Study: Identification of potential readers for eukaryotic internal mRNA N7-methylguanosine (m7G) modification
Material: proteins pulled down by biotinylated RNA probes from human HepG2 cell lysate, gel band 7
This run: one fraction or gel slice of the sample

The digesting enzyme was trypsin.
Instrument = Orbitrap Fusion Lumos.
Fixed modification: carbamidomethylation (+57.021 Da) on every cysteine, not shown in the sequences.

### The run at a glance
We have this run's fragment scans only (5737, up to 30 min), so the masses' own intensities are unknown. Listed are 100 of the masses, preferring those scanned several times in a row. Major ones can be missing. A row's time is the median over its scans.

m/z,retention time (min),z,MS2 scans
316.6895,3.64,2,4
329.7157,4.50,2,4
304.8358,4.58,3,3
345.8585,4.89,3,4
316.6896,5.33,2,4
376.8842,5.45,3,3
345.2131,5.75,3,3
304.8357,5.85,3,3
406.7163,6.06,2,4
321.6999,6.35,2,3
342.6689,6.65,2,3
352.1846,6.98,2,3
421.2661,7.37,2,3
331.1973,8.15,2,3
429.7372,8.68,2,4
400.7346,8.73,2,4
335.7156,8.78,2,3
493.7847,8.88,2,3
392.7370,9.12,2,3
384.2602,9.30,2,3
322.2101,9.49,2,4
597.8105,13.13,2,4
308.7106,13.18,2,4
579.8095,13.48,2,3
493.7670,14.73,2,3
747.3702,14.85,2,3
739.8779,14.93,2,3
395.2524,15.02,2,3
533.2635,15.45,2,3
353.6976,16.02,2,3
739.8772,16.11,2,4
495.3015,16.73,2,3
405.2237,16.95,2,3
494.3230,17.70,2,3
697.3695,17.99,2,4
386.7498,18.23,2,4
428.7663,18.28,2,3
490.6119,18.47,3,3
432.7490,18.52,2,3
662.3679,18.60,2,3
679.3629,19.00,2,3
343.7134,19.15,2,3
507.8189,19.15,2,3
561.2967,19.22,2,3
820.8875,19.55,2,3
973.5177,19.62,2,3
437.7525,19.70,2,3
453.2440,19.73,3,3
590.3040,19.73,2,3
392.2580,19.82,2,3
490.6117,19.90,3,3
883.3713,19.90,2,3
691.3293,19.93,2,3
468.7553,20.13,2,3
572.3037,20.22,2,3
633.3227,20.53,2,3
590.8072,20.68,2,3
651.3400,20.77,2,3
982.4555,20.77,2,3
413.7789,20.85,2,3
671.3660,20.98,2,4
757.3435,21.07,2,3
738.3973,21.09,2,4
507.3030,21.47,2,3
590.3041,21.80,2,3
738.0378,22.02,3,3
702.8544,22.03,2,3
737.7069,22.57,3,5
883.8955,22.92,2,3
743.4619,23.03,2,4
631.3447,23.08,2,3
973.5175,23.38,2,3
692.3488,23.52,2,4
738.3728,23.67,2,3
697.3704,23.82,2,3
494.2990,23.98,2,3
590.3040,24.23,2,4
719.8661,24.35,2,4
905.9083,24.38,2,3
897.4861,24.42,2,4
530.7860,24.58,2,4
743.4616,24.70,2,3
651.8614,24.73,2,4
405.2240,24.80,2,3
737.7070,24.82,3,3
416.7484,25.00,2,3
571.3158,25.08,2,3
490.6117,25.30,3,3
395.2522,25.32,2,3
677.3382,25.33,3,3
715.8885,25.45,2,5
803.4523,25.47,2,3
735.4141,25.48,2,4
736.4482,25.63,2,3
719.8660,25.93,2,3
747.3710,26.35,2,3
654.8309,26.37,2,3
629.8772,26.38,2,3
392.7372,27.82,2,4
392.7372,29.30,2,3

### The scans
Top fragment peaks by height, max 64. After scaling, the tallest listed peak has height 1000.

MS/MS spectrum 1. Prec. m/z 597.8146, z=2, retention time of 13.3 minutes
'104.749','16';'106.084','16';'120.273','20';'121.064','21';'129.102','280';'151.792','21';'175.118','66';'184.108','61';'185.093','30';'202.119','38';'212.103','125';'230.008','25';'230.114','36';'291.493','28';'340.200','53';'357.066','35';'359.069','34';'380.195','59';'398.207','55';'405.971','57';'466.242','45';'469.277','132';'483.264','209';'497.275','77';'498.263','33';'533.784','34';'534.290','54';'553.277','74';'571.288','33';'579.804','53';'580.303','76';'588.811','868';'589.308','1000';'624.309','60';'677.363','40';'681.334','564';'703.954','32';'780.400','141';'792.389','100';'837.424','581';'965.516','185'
Proposed peptide: QTKGVGASGSFR [0.99]
Protein: Histone H1.0 (H1-0, P07305)
Marked peaks:
| m/z | ion |
|---|---|
| 589.308 | parent-NH3++ |
| 588.811 | parent-H2O++ |
| 837.424 | y9 |
| 681.334 | y7 |
| 483.264 | y10++ |
| 965.516 | y10 |
| 780.400 | y8 |
| 212.103 | b2-H2O |
| 497.275 | b5-NH3 |
| 553.277 | y5 |
| 175.118 | y1 |
| 624.309 | y6 |
| 398.207 | b4-NH3 |
| 340.200 | b3-H2O |
| 466.242 | y4 |
| 202.119 | a2 |
| 230.114 | b2 |
| 533.784 | y11++ |

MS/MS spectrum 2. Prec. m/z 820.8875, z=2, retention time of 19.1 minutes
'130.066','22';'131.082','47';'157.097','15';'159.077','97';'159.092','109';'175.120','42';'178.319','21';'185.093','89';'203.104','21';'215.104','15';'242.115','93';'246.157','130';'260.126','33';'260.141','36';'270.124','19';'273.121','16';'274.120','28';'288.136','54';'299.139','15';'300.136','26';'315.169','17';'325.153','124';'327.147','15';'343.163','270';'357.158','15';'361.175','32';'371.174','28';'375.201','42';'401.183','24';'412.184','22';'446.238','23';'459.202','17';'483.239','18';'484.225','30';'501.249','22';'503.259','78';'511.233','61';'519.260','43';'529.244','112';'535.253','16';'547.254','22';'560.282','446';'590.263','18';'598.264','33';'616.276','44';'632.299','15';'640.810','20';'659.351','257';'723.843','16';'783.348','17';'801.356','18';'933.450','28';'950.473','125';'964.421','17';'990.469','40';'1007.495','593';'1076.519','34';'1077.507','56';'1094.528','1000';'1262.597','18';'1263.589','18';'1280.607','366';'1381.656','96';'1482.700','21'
Proposed peptide: SATTWSGQYVGGAEAR [0.99]
Protein: Streptavidin (P22629, Streptomyces avidinii), a common contaminant
Marked peaks:
| m/z | ion |
|---|---|
| 1094.528 | y11 |
| 1007.495 | y10 |
| 560.282 | y6 |
| 1280.607 | y12 |
| 343.163 | b4-H2O |
| 659.351 | y7 |
| 246.157 | y2 |
| 950.473 | y9 |
| 529.244 | b5-H2O |
| 159.092 | imm. W |
| 159.077 | b2 |
| 1381.656 | y13 |
| 242.115 | b3-H2O |
| 185.093 | internal TT-H2O |
| 503.259 | y5 |
| 1077.507 | y11-NH3 |
| 288.136 | internal TW |
| 131.082 | a2 |
| 616.276 | b6-H2O |
| 519.260 | a5 |
| 175.120 | y1 |
| 375.201 | y3 |
| 990.469 | y10-NH3 |
| 260.141 | internal TW-CO |
| 1076.519 | y11-H2O |
| 260.126 | b3 |
| 361.175 | b4 |
| 933.450 | y9-NH3 |
| 274.120 | internal WS |
| 446.238 | y4 |
| 547.254 | b5 |
| 1482.700 | y14 |
| 203.104 | internal TT |
| 640.810 | y12++ |
| 270.124 | internal TW-H2O |
| 1263.589 | y12-NH3 |
| 1262.597 | y12-H2O |
| 801.356 | b8-H2O |
| 964.421 | b9-H2O |
| 459.202 | internal WSGQ |
| 273.121 | internal SGQ |
| 157.097 | internal VG |
| 632.299 | y12-NH3++ |

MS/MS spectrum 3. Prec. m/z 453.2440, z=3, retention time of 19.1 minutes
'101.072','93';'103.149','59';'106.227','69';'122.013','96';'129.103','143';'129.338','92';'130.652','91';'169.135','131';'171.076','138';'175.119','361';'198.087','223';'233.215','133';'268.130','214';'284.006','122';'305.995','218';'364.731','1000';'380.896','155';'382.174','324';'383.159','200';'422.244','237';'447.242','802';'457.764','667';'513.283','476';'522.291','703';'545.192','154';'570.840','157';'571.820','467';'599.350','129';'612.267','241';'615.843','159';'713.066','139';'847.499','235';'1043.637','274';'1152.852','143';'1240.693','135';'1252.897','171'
Proposed peptide: QSVEADINGLRR [0.99]
Protein: Keratin, type I cytoskeletal 10 (KRT10, P13645) (or a close relative), a common contaminant
Marked peaks:
| m/z | ion |
|---|---|
| 364.731 | y6++ |
| 447.242 | parent-H2O+++ |
| 522.291 | y9++ |
| 457.764 | y8++ |
| 513.283 | y9-H2O++ |
| 571.820 | y10++ |
| 175.119 | y1 |
| 612.267 | b6-H2O |
| 422.244 | y7++ |
| 198.087 | b2-H2O |
| 101.072 | a1 |

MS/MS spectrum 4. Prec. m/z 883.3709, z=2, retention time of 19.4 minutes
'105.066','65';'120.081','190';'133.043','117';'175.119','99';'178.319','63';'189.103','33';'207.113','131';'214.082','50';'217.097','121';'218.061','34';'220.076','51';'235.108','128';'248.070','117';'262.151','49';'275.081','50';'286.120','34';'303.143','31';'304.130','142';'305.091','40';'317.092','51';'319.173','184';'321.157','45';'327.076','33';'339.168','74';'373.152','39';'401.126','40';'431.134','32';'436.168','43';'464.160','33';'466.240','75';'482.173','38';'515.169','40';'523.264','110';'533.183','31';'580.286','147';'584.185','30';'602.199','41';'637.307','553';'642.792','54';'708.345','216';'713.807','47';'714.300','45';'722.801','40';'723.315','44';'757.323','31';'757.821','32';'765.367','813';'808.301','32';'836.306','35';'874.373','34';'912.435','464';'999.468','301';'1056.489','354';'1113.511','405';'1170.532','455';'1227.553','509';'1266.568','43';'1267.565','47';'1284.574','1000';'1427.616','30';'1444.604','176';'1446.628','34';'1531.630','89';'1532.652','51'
Proposed peptide: FSSCGGGGGSFGAGGGFGSR [0.99]
Protein: Keratin, type II cytoskeletal 1 (KRT1, P04264) (or a close relative), a common contaminant
Marked peaks:
| m/z | ion |
|---|---|
| 1284.574 | y16 |
| 765.367 | y9 |
| 637.307 | y7 |
| 1227.553 | y15 |
| 912.435 | y10 |
| 1170.532 | y14 |
| 1113.511 | y13 |
| 1056.489 | y12 |
| 999.468 | y11 |
| 708.345 | y8 |
| 120.081 | imm. F |
| 319.173 | y3 |
| 1444.604 | y17 |
| 580.286 | y6 |
| 304.130 | b3-H2O |
| 207.113 | a2 |
| 235.108 | b2 |
| 217.097 | b2-H2O |
| 133.043 | imm. C(cam) |
| 248.070 | internal SC |
| 523.264 | y5 |
| 175.119 | y1 |
| 1531.630 | y18 |
| 466.240 | y4 |
| 642.792 | y16++ |
| 220.076 | internal SC-CO |
| 275.081 | internal CGG |
| 262.151 | y2 |
| 713.807 | y17-H2O++ |
| 1267.565 | y16-H2O iso1 |
| 714.300 | y17-NH3++ |
| 1266.568 | y16-H2O |
| 305.091 | internal SCG |
| 722.801 | y17++ |
| 482.173 | b4 |
| 836.306 | b10-H2O |
| 874.373 | parent-H2O++ |
| 218.061 | internal CG |
| 464.160 | b4-H2O |
| 757.821 | y18-H2O++ iso1 |
| 757.323 | y18-H2O++ |

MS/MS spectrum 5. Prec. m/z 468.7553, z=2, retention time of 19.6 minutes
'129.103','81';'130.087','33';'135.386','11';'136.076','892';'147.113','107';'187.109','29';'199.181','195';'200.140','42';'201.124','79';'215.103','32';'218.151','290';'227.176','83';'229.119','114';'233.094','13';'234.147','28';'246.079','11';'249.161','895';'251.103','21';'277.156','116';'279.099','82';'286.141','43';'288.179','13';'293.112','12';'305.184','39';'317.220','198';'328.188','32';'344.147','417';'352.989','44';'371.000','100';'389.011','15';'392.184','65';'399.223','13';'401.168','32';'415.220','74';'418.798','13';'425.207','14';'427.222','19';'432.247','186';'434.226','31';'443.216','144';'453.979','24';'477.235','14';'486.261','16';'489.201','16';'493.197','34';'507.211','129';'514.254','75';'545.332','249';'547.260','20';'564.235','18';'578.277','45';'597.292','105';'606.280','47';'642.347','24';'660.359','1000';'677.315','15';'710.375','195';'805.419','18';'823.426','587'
Proposed peptide: LYDIDVAK [0.99]
Protein: Large ribosomal subunit protein uL23 (RPL23A, P62750)
Marked peaks:
| m/z | ion |
|---|---|
| 660.359 | y6 |
| 249.161 | a2 |
| 136.076 | imm. Y |
| 823.426 | y7 |
| 344.147 | internal DID |
| 218.151 | y2 |
| 545.332 | y5 |
| 317.220 | y3 |
| 432.247 | y4 |
| 443.216 | internal DIDV |
| 507.211 | internal YDID |
| 277.156 | b2 |
| 229.119 | internal DI |
| 147.113 | y1 |
| 279.099 | internal YD |
| 129.103 | y1-H2O |
| 201.124 | y2-NH3 |
| 415.220 | y4-NH3 |
| 392.184 | b3 |
| 286.141 | internal DVA |
| 200.140 | y2-H2O |
| 130.087 | y1-NH3 |
| 328.188 | internal IDV |
| 215.103 | internal DV |
| 187.109 | internal DV-CO |
| 642.347 | y6-H2O |
| 251.103 | internal YD-CO |
| 805.419 | y7-H2O |
| 399.223 | internal IDVA |

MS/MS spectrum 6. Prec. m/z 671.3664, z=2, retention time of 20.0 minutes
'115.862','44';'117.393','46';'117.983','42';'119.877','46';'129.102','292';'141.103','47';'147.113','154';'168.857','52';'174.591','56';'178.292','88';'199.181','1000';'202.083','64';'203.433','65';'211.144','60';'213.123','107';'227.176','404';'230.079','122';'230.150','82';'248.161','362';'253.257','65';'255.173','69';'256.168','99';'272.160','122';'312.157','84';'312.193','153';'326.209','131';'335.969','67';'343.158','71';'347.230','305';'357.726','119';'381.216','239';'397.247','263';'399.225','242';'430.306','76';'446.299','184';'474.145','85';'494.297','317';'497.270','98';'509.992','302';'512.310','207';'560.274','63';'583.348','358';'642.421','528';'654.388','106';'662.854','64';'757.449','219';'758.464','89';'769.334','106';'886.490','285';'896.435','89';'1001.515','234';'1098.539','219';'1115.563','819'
Proposed peptide: LLNDEDPVVVTK [0.99]
Protein: Junction plakoglobin (JUP, P14923)
Marked peaks:
| m/z | ion |
|---|---|
| 199.181 | a2 |
| 1115.563 | y10 |
| 642.421 | y6 |
| 227.176 | b2 |
| 248.161 | y2 |
| 347.230 | y3 |
| 129.102 | y1-H2O |
| 886.490 | y8 |
| 1001.515 | y9 |
| 1098.539 | y10-NH3 |
| 757.449 | y7 |
| 446.299 | y4 |
| 147.113 | y1 |
| 230.079 | internal ND |
| 896.435 | b8 |
| 474.145 | internal NDED |
| 312.157 | internal DPV |
| 230.150 | y2-H2O |
| 662.854 | parent-NH3++ |
| 202.083 | internal ND-CO |

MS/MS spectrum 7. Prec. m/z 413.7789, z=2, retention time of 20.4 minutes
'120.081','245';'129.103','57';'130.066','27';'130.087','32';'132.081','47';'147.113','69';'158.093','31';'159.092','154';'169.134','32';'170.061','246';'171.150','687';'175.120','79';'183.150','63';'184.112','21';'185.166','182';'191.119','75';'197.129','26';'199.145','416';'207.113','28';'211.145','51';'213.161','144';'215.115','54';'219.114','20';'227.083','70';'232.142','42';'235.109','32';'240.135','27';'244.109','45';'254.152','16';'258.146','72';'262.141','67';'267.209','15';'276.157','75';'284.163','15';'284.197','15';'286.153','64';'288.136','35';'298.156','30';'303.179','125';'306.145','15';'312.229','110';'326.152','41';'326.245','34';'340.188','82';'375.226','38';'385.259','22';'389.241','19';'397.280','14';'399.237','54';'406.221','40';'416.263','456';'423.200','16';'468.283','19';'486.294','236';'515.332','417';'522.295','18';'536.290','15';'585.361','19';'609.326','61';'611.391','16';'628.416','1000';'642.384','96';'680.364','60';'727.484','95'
Proposed peptide: VVLVLAGR [0.99]
Protein: Large ribosomal subunit protein eL27 (RPL27, P61353)
Marked peaks:
| m/z | ion |
|---|---|
| 628.416 | y6 |
| 171.150 | a2 |
| 416.263 | y4 |
| 515.332 | y5 |
| 199.145 | b2 |
| 185.166 | internal VL-CO |
| 213.161 | internal VL |
| 303.179 | y3 |
| 312.229 | b3 |
| 727.484 | y7 |
| 175.120 | y1 |
| 286.153 | y3-NH3 |
| 215.115 | y2-NH3 |
| 399.237 | y4-NH3 |
| 232.142 | y2 |
| 326.245 | internal LVL |
| 158.093 | y1-NH3 |
| 611.391 | y6-NH3 |
| 284.197 | internal VLA |
| 397.280 | internal LVLA |

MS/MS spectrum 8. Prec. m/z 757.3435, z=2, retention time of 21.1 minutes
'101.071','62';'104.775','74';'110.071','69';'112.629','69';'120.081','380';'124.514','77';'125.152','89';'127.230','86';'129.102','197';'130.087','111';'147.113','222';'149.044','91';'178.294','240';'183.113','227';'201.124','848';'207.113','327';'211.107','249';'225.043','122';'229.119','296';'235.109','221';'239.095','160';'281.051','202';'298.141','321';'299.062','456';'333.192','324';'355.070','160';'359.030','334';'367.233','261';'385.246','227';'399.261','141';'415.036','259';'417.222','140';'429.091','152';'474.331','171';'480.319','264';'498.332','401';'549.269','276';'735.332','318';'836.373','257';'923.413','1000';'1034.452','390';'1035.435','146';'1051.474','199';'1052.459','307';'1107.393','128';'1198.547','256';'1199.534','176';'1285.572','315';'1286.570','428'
Proposed peptide: EVSFQSTGESEWK [0.99]
Protein: Complement component 1 Q subcomponent-binding protein, mitochondrial (C1QBP, Q07021)
Marked peaks:
| m/z | ion |
|---|---|
| 923.413 | y8 |
| 201.124 | a2 |
| 1286.570 | y11 iso1 |
| 1034.452 | b10-H2O |
| 120.081 | imm. F |
| 207.113 | internal SF-CO |
| 333.192 | y2 |
| 298.141 | b3-H2O |
| 735.332 | y6 |
| 1285.572 | y11 |
| 1052.459 | b10 |
| 229.119 | b2 |
| 549.269 | y4 |
| 836.373 | b8 |
| 1198.547 | y10 |
| 211.107 | b2-H2O |
| 147.113 | y1 |
| 235.109 | internal SF |
| 1051.474 | y9 |
| 129.102 | y1-H2O |
| 1035.435 | b10-NH3 |
| 130.087 | y1-NH3 |
| 101.071 | imm. Q |

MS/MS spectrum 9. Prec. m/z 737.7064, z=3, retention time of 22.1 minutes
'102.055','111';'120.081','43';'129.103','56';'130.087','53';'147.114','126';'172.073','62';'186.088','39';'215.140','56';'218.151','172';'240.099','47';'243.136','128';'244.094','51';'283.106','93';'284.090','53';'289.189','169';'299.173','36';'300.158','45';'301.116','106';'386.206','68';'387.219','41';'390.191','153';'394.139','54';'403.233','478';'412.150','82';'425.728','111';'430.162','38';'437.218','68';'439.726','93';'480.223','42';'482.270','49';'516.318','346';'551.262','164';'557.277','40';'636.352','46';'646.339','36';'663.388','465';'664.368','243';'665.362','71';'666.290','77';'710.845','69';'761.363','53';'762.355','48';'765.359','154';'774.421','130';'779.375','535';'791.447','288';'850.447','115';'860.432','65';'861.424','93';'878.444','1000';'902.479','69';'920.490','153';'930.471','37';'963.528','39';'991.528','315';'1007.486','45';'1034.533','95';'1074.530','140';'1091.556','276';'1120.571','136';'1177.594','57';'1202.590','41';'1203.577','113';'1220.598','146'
Proposed peptide: LGEHNIDVLEGNEQFINAAK [0.99]
Protein: Trypsin (P00761, Sus scrofa), a common contaminant
Marked peaks:
| m/z | ion |
|---|---|
| 878.444 | b8 |
| 779.375 | b7 |
| 403.233 | y4 |
| 663.388 | y6 |
| 516.318 | y5 |
| 991.528 | b9 |
| 791.447 | y7 |
| 1091.556 | y10 |
| 218.151 | y2 |
| 289.189 | y3 |
| 551.262 | b5 |
| 920.490 | y8 |
| 390.191 | b7++ |
| 1220.598 | y11 |
| 1074.530 | y10-NH3 |
| 1120.571 | b10 |
| 774.421 | y7-NH3 |
| 243.136 | internal LE |
| 147.114 | y1 |
| 850.447 | a8 |
| 1203.577 | y11-NH3 |
| 102.055 | imm. E |
| 301.116 | internal EGN |
| 1034.533 | y9 |
| 861.424 | b8-NH3 |
| 439.726 | b8++ |
| 283.106 | internal EGN-H2O |
| 710.845 | b13++ |
| 902.479 | y8-H2O |
| 386.206 | y4-NH3 |
| 437.218 | b4 |
| 860.432 | b8-H2O |
| 172.073 | internal GN |
| 1177.594 | b11 |
| 129.103 | y1-H2O |
| 215.140 | internal LE-CO |
| 761.363 | b7-H2O |
| 130.087 | y1-NH3 |
| 244.094 | internal NE |
| 300.158 | b3 |
| 120.081 | imm. F |
| 480.223 | internal HNID |
| 1202.590 | y11-H2O |
| 186.088 | internal NA |
| 963.528 | a9 |
| 430.162 | internal EGNE |
| 299.173 | internal INA |
| 646.339 | b6-H2O |

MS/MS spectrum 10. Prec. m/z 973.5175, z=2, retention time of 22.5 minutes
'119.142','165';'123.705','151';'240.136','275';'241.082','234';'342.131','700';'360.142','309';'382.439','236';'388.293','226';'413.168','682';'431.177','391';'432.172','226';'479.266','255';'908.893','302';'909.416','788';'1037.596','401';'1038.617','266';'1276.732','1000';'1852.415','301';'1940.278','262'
Proposed peptide: [Acetyl]-SETAPAAPAAPAPAEKTPVK [0.60]
Protein: Histone H1.4 (H1-4, P10412), if the peptide is right
Marked peaks:
| m/z | ion |
|---|---|
| 1276.732 | y13 |
| 909.416 | b10 |
| 342.131 | b3-H2O |
| 413.168 | b4-H2O |
| 1037.596 | y10 |
| 431.177 | b4 |
| 360.142 | b3 |
| 240.136 | internal APA |
| 241.082 | b2-H2O |

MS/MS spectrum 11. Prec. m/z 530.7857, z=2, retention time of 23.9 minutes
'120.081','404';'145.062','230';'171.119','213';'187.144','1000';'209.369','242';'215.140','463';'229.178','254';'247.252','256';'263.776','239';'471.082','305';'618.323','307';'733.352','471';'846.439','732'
Proposed peptide: TLLDIDNTR [0.90]
Protein: Keratin, type I cytoskeletal 9 (KRT9, P35527) (or a close relative), a common contaminant
Marked peaks:
| m/z | ion |
|---|---|
| 187.144 | a2 |
| 846.439 | y7 |
| 733.352 | y6 |
| 215.140 | b2 |
| 618.323 | y5 |

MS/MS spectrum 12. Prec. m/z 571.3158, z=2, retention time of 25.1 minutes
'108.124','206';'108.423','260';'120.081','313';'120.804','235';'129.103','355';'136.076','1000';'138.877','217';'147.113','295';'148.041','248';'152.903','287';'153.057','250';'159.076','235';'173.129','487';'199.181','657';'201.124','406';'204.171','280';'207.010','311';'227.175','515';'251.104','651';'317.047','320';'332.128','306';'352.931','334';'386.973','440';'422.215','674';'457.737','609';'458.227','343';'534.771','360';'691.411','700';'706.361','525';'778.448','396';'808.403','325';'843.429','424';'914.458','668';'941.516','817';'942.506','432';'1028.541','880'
Proposed peptide: ISYSGQFLVK [0.99]
Protein: Insulin-like growth factor 2 mRNA-binding protein 1 (IGF2BP1, Q9NZI8)
Marked peaks:
| m/z | ion |
|---|---|
| 136.076 | imm. Y |
| 1028.541 | y9 |
| 941.516 | y8 |
| 691.411 | y6 |
| 173.129 | a2 |
| 201.124 | b2 |
| 778.448 | y7 |
| 129.103 | y1-H2O |
| 120.081 | imm. F |
| 147.113 | y1 |

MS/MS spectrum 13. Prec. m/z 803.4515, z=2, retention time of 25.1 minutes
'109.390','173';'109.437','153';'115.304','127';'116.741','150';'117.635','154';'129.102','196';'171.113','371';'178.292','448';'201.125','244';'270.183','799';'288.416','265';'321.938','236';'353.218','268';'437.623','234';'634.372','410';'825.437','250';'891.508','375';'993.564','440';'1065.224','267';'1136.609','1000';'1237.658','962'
Proposed peptide: VAVVTGSTSGIGFAIAR [0.90]
Protein: Dehydrogenase/reductase SDR family member 2, mitochondrial (DHRS2, Q13268)
Marked peaks:
| m/z | ion |
|---|---|
| 1136.609 | y12 |
| 1237.658 | y13 |
| 270.183 | b3 |
| 634.372 | y6 |
| 891.508 | y9 |
| 171.113 | b2 |
| 201.125 | internal VT |

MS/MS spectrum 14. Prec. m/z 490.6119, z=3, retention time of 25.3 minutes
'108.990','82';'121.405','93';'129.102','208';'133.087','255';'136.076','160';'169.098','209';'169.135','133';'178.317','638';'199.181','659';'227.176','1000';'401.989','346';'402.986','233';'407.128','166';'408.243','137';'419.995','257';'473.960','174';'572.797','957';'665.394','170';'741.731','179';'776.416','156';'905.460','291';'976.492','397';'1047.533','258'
Proposed peptide: LLVPAAEGEDSLKK [0.90]
Protein: KH domain-containing RNA-binding protein QKI (QKI, Q96PU8)
Marked peaks:
| m/z | ion |
|---|---|
| 227.176 | b2 |
| 572.797 | y11++ |
| 199.181 | a2 |
| 976.492 | y9 |
| 905.460 | y8 |
| 1047.533 | y10 |
| 169.098 | internal PA |
| 129.102 | y1-H2O |
| 776.416 | y7 |

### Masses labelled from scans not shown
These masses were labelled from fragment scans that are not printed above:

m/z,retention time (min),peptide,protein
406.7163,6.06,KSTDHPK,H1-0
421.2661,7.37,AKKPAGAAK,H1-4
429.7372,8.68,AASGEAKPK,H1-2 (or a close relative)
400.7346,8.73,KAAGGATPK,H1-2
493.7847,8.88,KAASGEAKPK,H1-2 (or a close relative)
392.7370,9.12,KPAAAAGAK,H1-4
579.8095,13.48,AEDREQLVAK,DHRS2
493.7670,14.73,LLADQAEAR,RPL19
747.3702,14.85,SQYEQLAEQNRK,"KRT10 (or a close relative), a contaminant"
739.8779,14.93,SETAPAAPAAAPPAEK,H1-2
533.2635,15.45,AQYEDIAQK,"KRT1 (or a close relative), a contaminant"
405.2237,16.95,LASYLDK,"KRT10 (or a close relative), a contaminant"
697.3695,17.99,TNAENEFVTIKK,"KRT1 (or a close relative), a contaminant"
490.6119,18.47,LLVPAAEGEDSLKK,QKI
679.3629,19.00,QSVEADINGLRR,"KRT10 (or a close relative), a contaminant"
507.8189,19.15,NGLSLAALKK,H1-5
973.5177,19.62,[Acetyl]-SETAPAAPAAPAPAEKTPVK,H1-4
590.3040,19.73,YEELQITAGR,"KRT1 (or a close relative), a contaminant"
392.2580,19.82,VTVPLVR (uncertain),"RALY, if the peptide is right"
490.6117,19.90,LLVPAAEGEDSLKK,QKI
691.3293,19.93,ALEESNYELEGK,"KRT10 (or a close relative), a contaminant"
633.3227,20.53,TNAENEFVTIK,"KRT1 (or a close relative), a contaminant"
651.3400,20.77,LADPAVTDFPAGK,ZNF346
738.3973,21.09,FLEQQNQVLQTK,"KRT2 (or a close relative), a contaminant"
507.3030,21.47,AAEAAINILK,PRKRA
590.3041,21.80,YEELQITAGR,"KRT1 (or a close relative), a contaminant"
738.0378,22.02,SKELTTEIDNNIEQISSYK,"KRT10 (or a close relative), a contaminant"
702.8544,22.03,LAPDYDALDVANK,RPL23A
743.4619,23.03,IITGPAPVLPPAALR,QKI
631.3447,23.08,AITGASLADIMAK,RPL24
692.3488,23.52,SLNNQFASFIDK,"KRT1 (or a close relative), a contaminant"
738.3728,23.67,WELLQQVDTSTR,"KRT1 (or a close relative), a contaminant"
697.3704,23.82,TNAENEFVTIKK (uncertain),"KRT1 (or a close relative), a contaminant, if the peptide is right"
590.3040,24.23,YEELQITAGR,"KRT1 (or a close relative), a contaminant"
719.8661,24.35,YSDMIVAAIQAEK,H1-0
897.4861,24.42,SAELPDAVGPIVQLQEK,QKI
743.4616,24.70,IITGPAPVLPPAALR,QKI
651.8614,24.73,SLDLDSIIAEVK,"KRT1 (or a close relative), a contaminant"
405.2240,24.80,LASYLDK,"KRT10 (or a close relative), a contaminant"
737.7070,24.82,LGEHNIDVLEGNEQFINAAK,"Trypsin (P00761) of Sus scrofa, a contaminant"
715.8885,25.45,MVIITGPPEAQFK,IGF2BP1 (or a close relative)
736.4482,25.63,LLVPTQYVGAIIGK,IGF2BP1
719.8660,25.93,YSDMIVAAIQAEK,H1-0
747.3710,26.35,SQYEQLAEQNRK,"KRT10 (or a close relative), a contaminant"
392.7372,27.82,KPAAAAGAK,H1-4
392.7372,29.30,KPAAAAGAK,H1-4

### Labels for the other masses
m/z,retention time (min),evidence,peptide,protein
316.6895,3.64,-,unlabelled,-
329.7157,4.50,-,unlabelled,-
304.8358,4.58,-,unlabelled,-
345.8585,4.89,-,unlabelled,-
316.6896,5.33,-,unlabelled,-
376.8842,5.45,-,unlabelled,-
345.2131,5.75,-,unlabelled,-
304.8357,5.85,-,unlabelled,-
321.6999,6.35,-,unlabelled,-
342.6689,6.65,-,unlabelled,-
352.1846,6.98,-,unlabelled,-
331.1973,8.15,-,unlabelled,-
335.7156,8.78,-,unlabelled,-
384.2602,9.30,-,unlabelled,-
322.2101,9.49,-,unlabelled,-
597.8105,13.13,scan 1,QTKGVGASGSFR,H1-0
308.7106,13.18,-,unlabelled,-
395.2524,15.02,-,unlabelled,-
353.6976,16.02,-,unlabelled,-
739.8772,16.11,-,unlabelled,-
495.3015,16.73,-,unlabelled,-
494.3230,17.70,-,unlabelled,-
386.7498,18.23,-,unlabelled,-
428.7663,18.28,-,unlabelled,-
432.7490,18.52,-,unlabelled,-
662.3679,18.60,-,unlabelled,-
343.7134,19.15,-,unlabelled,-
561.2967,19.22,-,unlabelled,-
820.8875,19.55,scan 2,SATTWSGQYVGGAEAR,"Streptavidin (P22629) of Streptomyces avidinii, a contaminant"
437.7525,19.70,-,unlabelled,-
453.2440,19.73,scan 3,QSVEADINGLRR,"KRT10 (or a close relative), a contaminant"
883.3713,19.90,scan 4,FSSCGGGGGSFGAGGGFGSR,"KRT1 (or a close relative), a contaminant"
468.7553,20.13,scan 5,LYDIDVAK,RPL23A
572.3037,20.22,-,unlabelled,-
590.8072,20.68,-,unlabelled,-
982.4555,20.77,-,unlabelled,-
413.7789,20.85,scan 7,VVLVLAGR,RPL27
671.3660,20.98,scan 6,LLNDEDPVVVTK,JUP
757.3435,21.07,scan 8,EVSFQSTGESEWK,C1QBP
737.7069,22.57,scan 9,LGEHNIDVLEGNEQFINAAK,"Trypsin (P00761) of Sus scrofa, a contaminant"
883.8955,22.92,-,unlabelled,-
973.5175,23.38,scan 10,[Acetyl]-SETAPAAPAAPAPAEKTPVK (uncertain),"H1-4, if the peptide is right"
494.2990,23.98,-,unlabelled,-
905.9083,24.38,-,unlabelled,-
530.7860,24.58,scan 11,TLLDIDNTR,"KRT9 (or a close relative), a contaminant"
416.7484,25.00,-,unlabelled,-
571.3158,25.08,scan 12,ISYSGQFLVK,IGF2BP1
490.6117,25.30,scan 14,LLVPAAEGEDSLKK,QKI
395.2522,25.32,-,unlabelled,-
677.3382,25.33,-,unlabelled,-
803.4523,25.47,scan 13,VAVVTGSTSGIGFAIAR,DHRS2
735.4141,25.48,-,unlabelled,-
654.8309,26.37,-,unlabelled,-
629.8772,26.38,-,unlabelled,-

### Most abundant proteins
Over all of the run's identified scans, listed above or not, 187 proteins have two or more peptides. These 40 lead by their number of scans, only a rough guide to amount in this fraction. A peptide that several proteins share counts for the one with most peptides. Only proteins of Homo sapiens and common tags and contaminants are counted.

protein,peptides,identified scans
"Histone H1.2 (H1-2, P16403)",32,244
"Histone H1.0 (H1-0, P07305)",29,129
"Keratin, type II cytoskeletal 1 (KRT1, P04264), a common contaminant",37,114
"Keratin, type I cytoskeletal 10 (KRT10, P13645), a common contaminant",35,112
"Streptavidin (P22629, Streptomyces avidinii), a common contaminant",13,108
"KH domain-containing RNA-binding protein QKI (QKI, Q96PU8)",28,88
"Trypsin (P00761, Sus scrofa), a common contaminant",11,79
"Keratin, type II cytoskeletal 2 epidermal (KRT2, P35908), a common contaminant",41,72
"Insulin-like growth factor 2 mRNA-binding protein 1 (IGF2BP1, Q9NZI8)",29,62
"Dehydrogenase/reductase SDR family member 2, mitochondrial (DHRS2, Q13268)",18,60
"Histone H1.5 (H1-5, P16401)",15,49
"Keratin, type I cytoskeletal 9 (KRT9, P35527), a common contaminant",22,44
"Histone H1.4 (H1-4, P10412)",6,44
"Interferon-inducible double-stranded RNA-dependent protein kinase activator A (PRKRA, O75569)",21,40
"Large ribosomal subunit protein uL24 (RPL26, P61254)",17,39
"DNA topoisomerase 1 (TOP1, P11387)",27,38
"Keratin, type II cytoskeletal 5 (KRT5, P13647), a common contaminant",23,32
"Cell growth-regulating nucleolar protein (LYAR, Q9NX58)",19,32
"Large ribosomal subunit protein eL19 (RPL19, P84098)",16,32
"Cleavage and polyadenylation specificity factor subunit 4 (CPSF4, O95639)",15,31
"Zinc finger protein 346 (ZNF346, Q9UL40)",11,27
"Keratin, type I cytoskeletal 14 (KRT14, P02533), a common contaminant",21,26
"Keratin, type II cytoskeletal 71 (KRT71, Q3SY84), a common contaminant",20,26
"Large ribosomal subunit protein eL24 (RPL24, P83731)",14,26
"rRNA 2'-O-methyltransferase fibrillarin (FBL, P22087)",15,25
"Small ribosomal subunit protein eS6 (RPS6, P62753)",14,24
"Zinc finger CCHC domain-containing protein 17 (ZCCHC17, Q9NP64)",14,24
"Large ribosomal subunit protein eL8 (RPL7A, P62424)",17,22
"Complement component 1 Q subcomponent-binding protein, mitochondrial (C1QBP, Q07021)",14,22
"Large ribosomal subunit protein uL23 (RPL23A, P62750)",12,22
"Desmoplakin (DSP, P15924)",18,20
"Y-box-binding protein 1 (YBX1, P67809)",14,18
"Actin, cytoplasmic 2 (ACTG1, P63261)",11,17
"Ribonuclease H1 (RNASEH1, O60930)",8,17
"Large ribosomal subunit protein uL22 (RPL17, P18621)",9,16
"Albumin (ALB, P02768)",14,15
"ATP-dependent RNA helicase A (DHX9, Q08211)",12,15
"Midkine (MDK, P21741)",10,15
"Histone H1.10 (H1-10, Q92522)",9,15
"Large ribosomal subunit protein eL27 (RPL27, P61353)",8,15